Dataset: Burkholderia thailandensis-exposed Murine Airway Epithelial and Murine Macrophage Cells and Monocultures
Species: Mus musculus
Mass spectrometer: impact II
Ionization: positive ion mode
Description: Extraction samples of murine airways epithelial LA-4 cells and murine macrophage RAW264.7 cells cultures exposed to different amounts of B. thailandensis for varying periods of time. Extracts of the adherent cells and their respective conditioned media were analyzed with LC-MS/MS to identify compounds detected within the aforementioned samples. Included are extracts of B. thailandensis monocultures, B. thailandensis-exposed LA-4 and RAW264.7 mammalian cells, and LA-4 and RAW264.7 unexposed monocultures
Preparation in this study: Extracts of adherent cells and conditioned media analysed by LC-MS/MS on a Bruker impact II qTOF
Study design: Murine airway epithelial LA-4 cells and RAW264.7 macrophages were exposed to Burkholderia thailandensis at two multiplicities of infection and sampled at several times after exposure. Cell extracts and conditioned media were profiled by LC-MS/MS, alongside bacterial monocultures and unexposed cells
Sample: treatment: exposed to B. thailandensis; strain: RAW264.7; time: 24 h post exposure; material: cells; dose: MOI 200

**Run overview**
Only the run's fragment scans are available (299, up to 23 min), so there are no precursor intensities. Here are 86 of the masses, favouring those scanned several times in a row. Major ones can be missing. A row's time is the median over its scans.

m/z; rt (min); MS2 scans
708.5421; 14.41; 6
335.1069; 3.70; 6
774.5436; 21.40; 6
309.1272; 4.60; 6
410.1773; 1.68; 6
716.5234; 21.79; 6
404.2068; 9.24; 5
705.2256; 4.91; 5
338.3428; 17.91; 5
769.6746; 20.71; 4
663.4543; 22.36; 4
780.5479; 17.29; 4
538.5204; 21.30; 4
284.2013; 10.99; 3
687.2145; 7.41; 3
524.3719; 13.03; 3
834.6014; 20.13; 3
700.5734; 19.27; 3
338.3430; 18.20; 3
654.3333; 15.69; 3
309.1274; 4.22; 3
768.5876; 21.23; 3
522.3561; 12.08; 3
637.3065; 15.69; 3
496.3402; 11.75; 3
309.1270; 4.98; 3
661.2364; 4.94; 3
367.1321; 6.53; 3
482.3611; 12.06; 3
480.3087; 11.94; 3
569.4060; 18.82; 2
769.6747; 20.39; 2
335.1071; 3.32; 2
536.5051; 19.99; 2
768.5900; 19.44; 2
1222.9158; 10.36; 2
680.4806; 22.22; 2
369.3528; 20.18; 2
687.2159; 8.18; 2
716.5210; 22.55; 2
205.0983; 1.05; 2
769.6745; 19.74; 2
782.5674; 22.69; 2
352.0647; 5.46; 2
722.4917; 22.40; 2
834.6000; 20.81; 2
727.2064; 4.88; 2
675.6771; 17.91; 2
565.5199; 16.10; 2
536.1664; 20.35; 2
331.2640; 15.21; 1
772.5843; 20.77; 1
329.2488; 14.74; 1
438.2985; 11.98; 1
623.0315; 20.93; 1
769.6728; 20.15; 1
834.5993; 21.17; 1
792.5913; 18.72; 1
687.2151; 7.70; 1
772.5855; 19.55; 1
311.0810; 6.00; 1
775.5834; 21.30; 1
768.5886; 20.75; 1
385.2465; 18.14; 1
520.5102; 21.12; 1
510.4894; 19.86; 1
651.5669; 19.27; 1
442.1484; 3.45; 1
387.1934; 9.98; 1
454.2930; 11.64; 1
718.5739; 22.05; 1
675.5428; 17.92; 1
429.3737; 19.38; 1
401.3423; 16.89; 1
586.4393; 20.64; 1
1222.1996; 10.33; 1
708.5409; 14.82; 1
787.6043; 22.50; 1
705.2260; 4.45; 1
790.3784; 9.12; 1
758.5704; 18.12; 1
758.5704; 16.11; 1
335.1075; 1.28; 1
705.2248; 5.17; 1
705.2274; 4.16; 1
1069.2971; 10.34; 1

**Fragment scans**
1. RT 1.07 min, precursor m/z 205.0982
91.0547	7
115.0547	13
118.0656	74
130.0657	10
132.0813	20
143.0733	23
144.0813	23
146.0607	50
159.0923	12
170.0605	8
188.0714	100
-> Putatively Tryptophan (C11H12N2O2, [M+H]+): NC(Cc1c[nH]c2ccccc12)C(=O)O Stereochemistry is not determined. Belongs to Organoheterocyclic compounds > Indoles and derivatives.
Fragment ions: m/z 91.0547 C7H7+ (loss of C4H6N2O2); m/z 115.0547 C9H7+ (loss of C2H6N2O2); m/z 118.0656 C8H8N+ (loss of C3H5NO2); m/z 130.0657 C9H8N+ indolylmethyl (quinolinium); m/z 132.0813 C9H10N+ (loss of C2H3NO2); m/z 144.0813 C10H10N+ (loss of CH3NO2); m/z 146.0607 C9H8NO+ (loss of C2H5NO); m/z 159.0923 C10H11N2+ tryptophan immonium; m/z 170.0605 C11H8NO+ (loss of H2O + NH3); m/z 188.0714 C11H10NO2+ (loss of NH3)

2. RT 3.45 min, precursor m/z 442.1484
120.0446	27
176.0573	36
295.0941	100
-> C19H19N7O6, seen as [M+H]+; assigned to folic acid, Nc1nc(=O)c2nc(CNc3ccc(C(=O)NC(CCC(=O)O)C(=O)O)cc3)cnc2[nH]1. Likely class: Carboxylic acids and derivatives.
Fragment ions: m/z 120.0446 C7H6NO+; m/z 176.0573 C7H6N5O+
Ranked candidates for C19H19N7O6 [M+H]+: folic acid, Nc1nc(=O)c2nc(CNc3ccc(C(=O)NC(CCC(=O)O)C(=O)O)cc3)cnc2[nH]1: 0.98; none of these: 0.02

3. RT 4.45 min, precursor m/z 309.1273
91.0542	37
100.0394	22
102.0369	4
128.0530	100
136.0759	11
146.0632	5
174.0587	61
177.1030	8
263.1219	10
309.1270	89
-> [M+H]+ of C15H20N2O3S, probably benzylpenilloic acid, CC1(C)SC(CNC(=O)Cc2ccccc2)NC1C(=O)O. Likely class: Carboxylic acids and derivatives.
Fragment ions: m/z 91.0542 C7H7+ benzyl/tropylium; m/z 100.0394 C4H6NO2+; m/z 102.0369 C4H8NS+; m/z 128.0530 C6H10NS+ (loss of C9H11NO3); m/z 136.0759 C8H10NO+ (loss of C7H11NO2S); m/z 146.0632 C6H12NOS+ (loss of C9H9NO2); m/z 174.0587 C7H12NO2S+ (loss of C8H9NO); m/z 177.1030 C10H13N2O+ (loss of C5H8O2S); m/z 263.1219 C14H19N2OS+ (loss of CH2O2); m/z 309.1270 C15H21N2O3S+ (precursor)
Ranked candidates for C15H20N2O3S [M+H]+: benzylpenilloic acid, CC1(C)SC(CNC(=O)Cc2ccccc2)NC1C(=O)O: 0.79; none of these: 0.21

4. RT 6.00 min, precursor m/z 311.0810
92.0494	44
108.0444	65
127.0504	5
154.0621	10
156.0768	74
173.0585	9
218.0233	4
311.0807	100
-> Level 2: Sulfadimethoxine | C12H14N4O4S | [M+H]+ | COc1cc(NS(=O)(=O)c2ccc(N)cc2)nc(OC)n1 Regioisomers cannot be ruled out by MS2. (Benzenoids / Benzene and substituted derivatives).
Fragment ions: m/z 92.0494 C6H6N+; m/z 108.0444 C6H6NO+; m/z 127.0504 C5H7N2O2+ (loss of C7H8N2O2S); m/z 154.0621 C6H8N3O2+ (loss of C6H7NO2S); m/z 156.0768 C6H10N3O2+ (loss of C6H5NO2S); m/z 218.0233 C6H8N3O4S+ (loss of C6H7N); m/z 311.0807 C12H15N4O4S+ (precursor)

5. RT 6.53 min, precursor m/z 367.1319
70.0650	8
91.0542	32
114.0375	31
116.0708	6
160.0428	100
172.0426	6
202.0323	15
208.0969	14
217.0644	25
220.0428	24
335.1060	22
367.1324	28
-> Tentatively COC(=O)C(NC(=O)Cc1ccccc1)C1NC(C(=O)O)C(C)(C)S1 (C17H22N2O5S, [M+H]+). Likely class: Carboxylic acids and derivatives.
Fragment ions: m/z 70.0650 C4H8N+; m/z 91.0542 C7H7+; m/z 114.0375 C5H8NS+; m/z 116.0708 C5H10NO2+; m/z 160.0428 C6H10NO2S+; m/z 172.0426 C7H10NO2S+ (loss of C10H13NO3); m/z 202.0323 C11H8NOS+ (loss of C6H15NO4); m/z 208.0969 C11H14NO3+ (loss of C6H9NO2S); m/z 220.0428 C11H10NO2S+ (loss of C6H13NO3); m/z 335.1060 C16H19N2O4S+ (loss of CH4O); m/z 367.1324 C17H23N2O5S+ (precursor)
Ranked candidates for C17H22N2O5S [M+H]+: COC(=O)C(NC(=O)Cc1ccccc1)C1NC(C(=O)O)C(C)(C)S1: 0.68; none of these: 0.32

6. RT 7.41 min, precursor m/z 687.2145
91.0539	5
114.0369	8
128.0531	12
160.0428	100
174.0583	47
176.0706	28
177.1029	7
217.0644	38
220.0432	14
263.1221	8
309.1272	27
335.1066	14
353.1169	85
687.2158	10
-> [M+H]+ of C32H38N4O9S2; a weak lead is CC1(C)SC(C(NC(=O)Cc2ccccc2)C(=O)N2C(C(NC(=O)Cc3ccccc3)C(=O)O)SC(C)(C)C2C(=O)O)NC1C(=O)O or something close to it.
Fragment ions: m/z 91.0539 C7H7+; m/z 114.0369 C5H8NS+; m/z 128.0531 C6H10NS+; m/z 160.0428 C6H10NO2S+; m/z 174.0583 C7H12NO2S+; m/z 176.0706 C10H10NO2+; m/z 177.1029 C10H13N2O+; m/z 687.2158 C32H39N4O9S2+ (precursor)

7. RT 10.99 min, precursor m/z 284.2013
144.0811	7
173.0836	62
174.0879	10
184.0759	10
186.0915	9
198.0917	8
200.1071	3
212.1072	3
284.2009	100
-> Tentatively 3-methyl-2-[(E)-non-2-enyl]-1H-quinolin-4-one, CCCCCCC=CCc1[nH]c2ccccc2c(=O)c1C (C19H25NO, [M+H]+). Likely class: Quinolines and derivatives.
Fragment ions: m/z 144.0811 C10H10N+ (loss of C9H16O); m/z 186.0915 C12H12NO+ (loss of C7H14); m/z 198.0917 C13H12NO+ (loss of C6H14); m/z 200.1071 C13H14NO+ (loss of C6H12); m/z 212.1072 C14H14NO+ (loss of C5H12); m/z 284.2009 C19H26NO+ (precursor)
Ranked candidates for C19H25NO [M+H]+: 3-methyl-2-[(E)-non-2-enyl]-1H-quinolin-4-one, CCCCCCC=CCc1[nH]c2ccccc2c(=O)c1C: 0.62; 2-methyl-3-[(Z)-non-2-enyl]-1H-quinolin-4-one, CCCCCCC=CCc1c(C)[nH]c2ccccc2c1=O: 0.06; none of these: 0.32

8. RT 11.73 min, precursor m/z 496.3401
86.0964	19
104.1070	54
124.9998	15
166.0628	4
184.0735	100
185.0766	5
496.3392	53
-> LPC 16:0, C24H50NO7P, [M+H]+; lysophosphatidylcholine by its class-specific fragments.
Fragment ions: m/z 86.0964 C5H12N+; m/z 104.1070 C5H14NO+; m/z 124.9998 C2H6O4P+; m/z 166.0628 C5H13NO3P+; m/z 496.3392 C24H51NO7P+ (precursor)

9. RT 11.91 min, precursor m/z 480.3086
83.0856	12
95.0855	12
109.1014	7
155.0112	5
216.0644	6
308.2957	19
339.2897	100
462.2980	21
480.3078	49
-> LPE 18:1, C23H46NO7P, [M+H]+; lysophosphatidylethanolamine by its class-specific fragments. Double-bond position and branching are not determined.
Fragment ions: m/z 83.0856 C6H11+; m/z 95.0855 C7H11+; m/z 109.1014 C8H13+; m/z 155.0112 C3H8O5P+; m/z 308.2957 C20H38NO+ (loss of C3H9O6P); m/z 339.2897 C21H39O3+ (loss of C2H8NO4P); m/z 462.2980 C23H45NO6P+ (loss of H2O); m/z 480.3078 C23H47NO7P+ (precursor)

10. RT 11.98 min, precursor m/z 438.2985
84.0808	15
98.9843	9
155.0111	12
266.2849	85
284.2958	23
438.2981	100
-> [M+H]+ of LPE O-16:1, C21H44NO6P; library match, given at the level the spectrum supports. The chain is known only by its carbons and double bonds. Class: ether lysophosphatidylethanolamine.
Fragment ions: m/z 84.0808 C5H10N+; m/z 98.9843 H4O4P+; m/z 155.0111 C3H8O5P+; m/z 266.2849 C18H36N+ (loss of C3H9O6P); m/z 284.2958 C18H38NO+ (loss of C3H7O5P); m/z 438.2981 C21H45NO6P+ (precursor)

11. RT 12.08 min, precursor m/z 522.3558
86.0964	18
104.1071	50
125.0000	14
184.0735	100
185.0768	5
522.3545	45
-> Lipid: LPC 18:1 (C26H52NO7P, [M+H]+). Double-bond position and branching are not determined.
Fragment ions: m/z 86.0964 C5H12N+; m/z 104.1071 C5H14NO+; m/z 125.0000 C2H6O4P+; m/z 522.3545 C26H53NO7P+ (precursor)

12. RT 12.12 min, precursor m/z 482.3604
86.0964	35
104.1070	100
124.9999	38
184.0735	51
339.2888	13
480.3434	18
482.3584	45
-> Probably LPC O-16:0, C24H52NO6P, as [M+H]+.
Fragment ions: m/z 86.0964 C5H12N+; m/z 104.1070 C5H14NO+; m/z 124.9999 C2H6O4P+; m/z 339.2888 C21H39O3+; m/z 482.3584 C24H53NO6P+ (precursor)

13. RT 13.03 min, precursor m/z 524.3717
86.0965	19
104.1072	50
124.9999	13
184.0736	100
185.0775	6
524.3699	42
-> lysophosphatidylcholine; LPC 18:0; C26H54NO7P; [M+H]+.
Fragment ions: m/z 86.0965 C5H12N+; m/z 104.1072 C5H14NO+; m/z 124.9999 C2H6O4P+; m/z 524.3699 C26H55NO7P+ (precursor)

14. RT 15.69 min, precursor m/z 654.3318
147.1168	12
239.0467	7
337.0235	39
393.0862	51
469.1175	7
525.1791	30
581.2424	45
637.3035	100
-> Tentatively CC(C)(C)c1ccc(OP2(=O)OCC3(CO2)COP(=O)(Oc2ccc(C(C)(C)C)cc2C(C)(C)C)OC3)c(C(C)(C)C)c1 (C33H50O8P2, [M+NH4]+). Likely class: Organic phosphoric acids and derivatives.
Fragment ions: m/z 147.1168 C11H15+; m/z 337.0235 C11H15O8P2+; m/z 393.0862 C15H23O8P2+; m/z 469.1175 C21H27O8P2+ (loss of C12H27N); m/z 525.1791 C25H35O8P2+ (loss of C8H19N); m/z 581.2424 C29H43O8P2+ (loss of C4H11N); m/z 637.3035 C33H51O8P2+ (loss of NH3)
Ranked candidates for C33H50O8P2 [M+NH4]+: CC(C)(C)c1ccc(OP2(=O)OCC3(CO2)COP(=O)(Oc2ccc(C(C)(C)C)cc2C(C)(C)C)OC3)c(C(C)(C)C)c1: 0.66; none of these: 0.34

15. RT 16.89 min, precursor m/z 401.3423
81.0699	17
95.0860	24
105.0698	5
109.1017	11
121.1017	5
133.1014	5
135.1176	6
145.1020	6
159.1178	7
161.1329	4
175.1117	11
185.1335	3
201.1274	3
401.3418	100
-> Tentatively 7-Oxocholesterol, CC(C)CCCC(C)C1CCC2C3C(=O)C=C4CC(O)CCC4(C)C3CCC12C (C27H44O2, [M+H]+). Likely class: Steroids and steroid derivatives.
Fragment ions: m/z 81.0699 C6H9+; m/z 95.0860 C7H11+; m/z 105.0698 C8H9+; m/z 109.1017 C8H13+; m/z 121.1017 C9H13+; m/z 133.1014 C10H13+; m/z 135.1176 C10H15+; m/z 145.1020 C11H13+; m/z 159.1178 C12H15+; m/z 161.1329 C12H17+; m/z 175.1117 C12H15O+; m/z 185.1335 C14H17+; m/z 201.1274 C14H17O+; m/z 401.3418 C27H45O2+ (precursor)
Ranked candidates for C27H44O2 [M+H]+: 7-Oxocholesterol, CC(C)CCCC(C)C1CCC2C3C(=O)C=C4CC(O)CCC4(C)C3CCC12C: 0.61; none of these: 0.39

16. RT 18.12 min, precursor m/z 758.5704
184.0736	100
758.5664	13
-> Probably PC 34:2, C42H80NO8P, as [M+H]+.

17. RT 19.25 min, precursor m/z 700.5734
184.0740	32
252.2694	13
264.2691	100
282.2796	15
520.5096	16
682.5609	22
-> Fragments are those of a hexosylceramide. Mass fits HexCer 18:1;O2/16:0, C40H77NO8, as [M+H]+. Double-bond positions are not determined.
Fragment ions: m/z 252.2694 C17H34N+; m/z 264.2691 C18H34N+; m/z 282.2796 C18H36NO+; m/z 520.5096 C34H66NO2+ (loss of C6H12O6); m/z 682.5609 C40H76NO7+ (loss of H2O)

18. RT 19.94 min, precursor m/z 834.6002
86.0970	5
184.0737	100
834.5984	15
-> [M+H]+ of PC 40:6, C48H84NO8P.
Fragment ions: m/z 86.0970 C5H12N+; m/z 834.5984 C48H85NO8P+ (precursor)

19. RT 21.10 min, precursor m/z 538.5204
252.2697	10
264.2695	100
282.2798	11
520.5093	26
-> [M+H]+ of Cer 18:1;O2/16:0, C34H67NO3 (rule-based lipid annotation).
Fragment ions: m/z 252.2697 C17H34N+; m/z 264.2695 C18H34N+; m/z 282.2798 C18H36NO+; m/z 520.5093 C34H66NO2+ (loss of H2O)

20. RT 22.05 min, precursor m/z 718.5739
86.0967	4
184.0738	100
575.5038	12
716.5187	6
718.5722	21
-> ether phosphatidylcholine; PC O-32:1; C40H80NO7P; [M+H]+. Only the total of carbons and double bonds is known.
Fragment ions: m/z 86.0967 C5H12N+; m/z 575.5038 C37H67O4+; m/z 718.5722 C40H81NO7P+ (precursor)

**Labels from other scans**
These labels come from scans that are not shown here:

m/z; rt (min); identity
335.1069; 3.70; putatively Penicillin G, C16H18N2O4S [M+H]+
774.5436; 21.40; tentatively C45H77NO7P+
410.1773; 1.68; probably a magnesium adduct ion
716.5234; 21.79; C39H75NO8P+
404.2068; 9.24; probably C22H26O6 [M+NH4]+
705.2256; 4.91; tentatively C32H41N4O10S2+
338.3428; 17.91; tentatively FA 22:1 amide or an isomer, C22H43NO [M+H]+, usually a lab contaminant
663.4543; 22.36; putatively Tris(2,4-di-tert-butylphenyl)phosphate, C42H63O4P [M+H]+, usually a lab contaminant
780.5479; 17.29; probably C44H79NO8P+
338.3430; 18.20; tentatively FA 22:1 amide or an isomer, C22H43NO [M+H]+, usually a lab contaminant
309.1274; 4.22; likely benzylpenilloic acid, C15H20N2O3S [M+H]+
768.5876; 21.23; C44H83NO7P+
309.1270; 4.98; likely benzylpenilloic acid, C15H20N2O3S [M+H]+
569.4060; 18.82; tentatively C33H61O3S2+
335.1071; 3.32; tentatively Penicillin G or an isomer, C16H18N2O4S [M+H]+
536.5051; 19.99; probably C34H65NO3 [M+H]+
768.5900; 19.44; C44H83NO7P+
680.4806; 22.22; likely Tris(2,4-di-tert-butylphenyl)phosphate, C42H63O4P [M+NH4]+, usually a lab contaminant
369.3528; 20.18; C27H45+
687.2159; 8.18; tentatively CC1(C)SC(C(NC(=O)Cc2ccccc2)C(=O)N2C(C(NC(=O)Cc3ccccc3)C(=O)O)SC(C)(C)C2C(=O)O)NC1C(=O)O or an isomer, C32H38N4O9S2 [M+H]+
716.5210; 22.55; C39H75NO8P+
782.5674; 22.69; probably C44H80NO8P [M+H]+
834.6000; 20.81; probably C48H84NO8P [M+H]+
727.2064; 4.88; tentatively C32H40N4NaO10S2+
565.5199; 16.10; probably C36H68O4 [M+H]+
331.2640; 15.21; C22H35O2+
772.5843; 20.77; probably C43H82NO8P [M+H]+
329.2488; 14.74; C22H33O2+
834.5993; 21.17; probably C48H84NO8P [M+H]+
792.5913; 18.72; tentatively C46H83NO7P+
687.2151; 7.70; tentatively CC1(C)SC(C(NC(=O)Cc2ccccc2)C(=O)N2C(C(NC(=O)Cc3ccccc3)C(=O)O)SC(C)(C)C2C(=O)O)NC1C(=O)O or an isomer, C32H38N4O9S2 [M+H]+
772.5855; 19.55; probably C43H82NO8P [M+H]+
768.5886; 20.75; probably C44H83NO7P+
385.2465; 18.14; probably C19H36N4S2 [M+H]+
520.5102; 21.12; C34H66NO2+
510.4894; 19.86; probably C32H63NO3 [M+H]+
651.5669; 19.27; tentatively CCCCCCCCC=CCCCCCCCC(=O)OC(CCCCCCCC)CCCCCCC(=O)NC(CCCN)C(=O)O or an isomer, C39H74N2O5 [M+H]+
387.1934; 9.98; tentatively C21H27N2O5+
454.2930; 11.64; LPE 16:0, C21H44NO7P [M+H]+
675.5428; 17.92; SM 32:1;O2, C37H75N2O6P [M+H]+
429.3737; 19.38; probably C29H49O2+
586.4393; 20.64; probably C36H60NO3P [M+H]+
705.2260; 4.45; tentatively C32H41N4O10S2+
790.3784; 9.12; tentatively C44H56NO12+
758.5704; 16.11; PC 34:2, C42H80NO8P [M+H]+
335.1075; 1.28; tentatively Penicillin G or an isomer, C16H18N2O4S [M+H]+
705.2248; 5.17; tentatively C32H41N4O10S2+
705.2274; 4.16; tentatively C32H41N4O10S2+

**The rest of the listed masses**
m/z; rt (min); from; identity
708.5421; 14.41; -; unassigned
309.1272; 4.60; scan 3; likely benzylpenilloic acid, C15H20N2O3S [M+H]+
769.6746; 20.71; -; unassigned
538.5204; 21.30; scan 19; Cer 18:1;O2/16:0, C34H67NO3 [M+H]+
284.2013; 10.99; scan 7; tentatively 3-methyl-2-[(E)-non-2-enyl]-1H-quinolin-4-one, C19H25NO [M+H]+
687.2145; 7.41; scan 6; tentatively CC1(C)SC(C(NC(=O)Cc2ccccc2)C(=O)N2C(C(NC(=O)Cc3ccccc3)C(=O)O)SC(C)(C)C2C(=O)O)NC1C(=O)O or an isomer, C32H38N4O9S2 [M+H]+
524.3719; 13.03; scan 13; LPC 18:0, C26H54NO7P [M+H]+
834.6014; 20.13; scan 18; PC 40:6, C48H84NO8P [M+H]+
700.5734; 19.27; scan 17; HexCer 18:1;O2/16:0, C40H77NO8 [M+H]+
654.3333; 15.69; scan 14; tentatively CC(C)(C)c1ccc(OP2(=O)OCC3(CO2)COP(=O)(Oc2ccc(C(C)(C)C)cc2C(C)(C)C)OC3)c(C(C)(C)C)c1, C33H50O8P2 [M+NH4]+, usually a lab contaminant
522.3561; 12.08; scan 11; LPC 18:1, C26H52NO7P [M+H]+
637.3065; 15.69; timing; probably [M+H]+ of the molecule that gives 654.3333 (C33H50O8P2), usually a lab contaminant
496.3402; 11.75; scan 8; LPC 16:0, C24H50NO7P [M+H]+
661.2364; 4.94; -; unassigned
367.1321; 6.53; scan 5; tentatively COC(=O)C(NC(=O)Cc1ccccc1)C1NC(C(=O)O)C(C)(C)S1, C17H22N2O5S [M+H]+
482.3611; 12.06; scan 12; likely LPC O-16:0, C24H52NO6P [M+H]+
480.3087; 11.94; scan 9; LPE 18:1, C23H46NO7P [M+H]+
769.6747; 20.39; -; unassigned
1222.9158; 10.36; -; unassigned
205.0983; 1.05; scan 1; putatively Tryptophan, C11H12N2O2 [M+H]+
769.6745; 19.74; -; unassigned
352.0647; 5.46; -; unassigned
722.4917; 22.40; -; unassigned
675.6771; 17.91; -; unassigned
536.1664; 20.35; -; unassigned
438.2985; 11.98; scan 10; putatively LPE O-16:1, C21H44NO6P [M+H]+
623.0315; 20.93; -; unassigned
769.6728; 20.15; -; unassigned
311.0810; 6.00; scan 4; putatively Sulfadimethoxine, C12H14N4O4S [M+H]+, often an added standard
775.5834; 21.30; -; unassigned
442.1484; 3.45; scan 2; folic acid, C19H19N7O6 [M+H]+
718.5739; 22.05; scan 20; PC O-32:1, C40H80NO7P [M+H]+
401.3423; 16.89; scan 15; tentatively 7-Oxocholesterol, C27H44O2 [M+H]+
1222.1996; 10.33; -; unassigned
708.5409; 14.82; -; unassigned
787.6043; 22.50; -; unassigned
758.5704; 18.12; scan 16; likely PC 34:2, C42H80NO8P [M+H]+
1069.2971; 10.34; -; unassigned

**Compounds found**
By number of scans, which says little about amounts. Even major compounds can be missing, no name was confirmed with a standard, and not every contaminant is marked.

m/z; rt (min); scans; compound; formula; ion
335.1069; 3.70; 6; putatively Penicillin G; C16H18N2O4S; [M+H]+
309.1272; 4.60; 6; likely benzylpenilloic acid; C15H20N2O3S; [M+H]+
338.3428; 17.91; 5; tentatively FA 22:1 amide or an isomer, usually a lab contaminant; C22H43NO; [M+H]+
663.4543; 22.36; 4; putatively Tris(2,4-di-tert-butylphenyl)phosphate, usually a lab contaminant; C42H63O4P; [M+H]+
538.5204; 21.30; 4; Cer 18:1;O2/16:0; C34H67NO3; [M+H]+
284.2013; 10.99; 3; tentatively 3-methyl-2-[(E)-non-2-enyl]-1H-quinolin-4-one; C19H25NO; [M+H]+
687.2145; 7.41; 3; tentatively CC1(C)SC(C(NC(=O)Cc2ccccc2)C(=O)N2C(C(NC(=O)Cc3ccccc3)C(=O)O)SC(C)(C)C2C(=O)O)NC1C(=O)O or an isomer; C32H38N4O9S2; [M+H]+
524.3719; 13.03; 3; LPC 18:0; C26H54NO7P; [M+H]+
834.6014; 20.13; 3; PC 40:6; C48H84NO8P; [M+H]+
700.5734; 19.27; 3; HexCer 18:1;O2/16:0; C40H77NO8; [M+H]+
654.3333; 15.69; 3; tentatively CC(C)(C)c1ccc(OP2(=O)OCC3(CO2)COP(=O)(Oc2ccc(C(C)(C)C)cc2C(C)(C)C)OC3)c(C(C)(C)C)c1, usually a lab contaminant; C33H50O8P2; [M+NH4]+
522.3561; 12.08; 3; LPC 18:1; C26H52NO7P; [M+H]+
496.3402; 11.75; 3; LPC 16:0; C24H50NO7P; [M+H]+
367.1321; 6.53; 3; tentatively COC(=O)C(NC(=O)Cc1ccccc1)C1NC(C(=O)O)C(C)(C)S1; C17H22N2O5S; [M+H]+
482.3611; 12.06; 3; likely LPC O-16:0; C24H52NO6P; [M+H]+
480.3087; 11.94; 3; LPE 18:1; C23H46NO7P; [M+H]+
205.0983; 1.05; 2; putatively Tryptophan; C11H12N2O2; [M+H]+
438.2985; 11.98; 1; putatively LPE O-16:1; C21H44NO6P; [M+H]+
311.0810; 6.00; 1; putatively Sulfadimethoxine, often an added standard; C12H14N4O4S; [M+H]+
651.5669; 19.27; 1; tentatively CCCCCCCCC=CCCCCCCCC(=O)OC(CCCCCCCC)CCCCCCC(=O)NC(CCCN)C(=O)O or an isomer; C39H74N2O5; [M+H]+
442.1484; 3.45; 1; folic acid; C19H19N7O6; [M+H]+
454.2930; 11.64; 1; LPE 16:0; C21H44NO7P; [M+H]+
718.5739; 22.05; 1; PC O-32:1; C40H80NO7P; [M+H]+
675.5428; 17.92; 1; SM 32:1;O2; C37H75N2O6P; [M+H]+
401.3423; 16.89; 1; tentatively 7-Oxocholesterol; C27H44O2; [M+H]+
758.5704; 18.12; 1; likely PC 34:2; C42H80NO8P; [M+H]+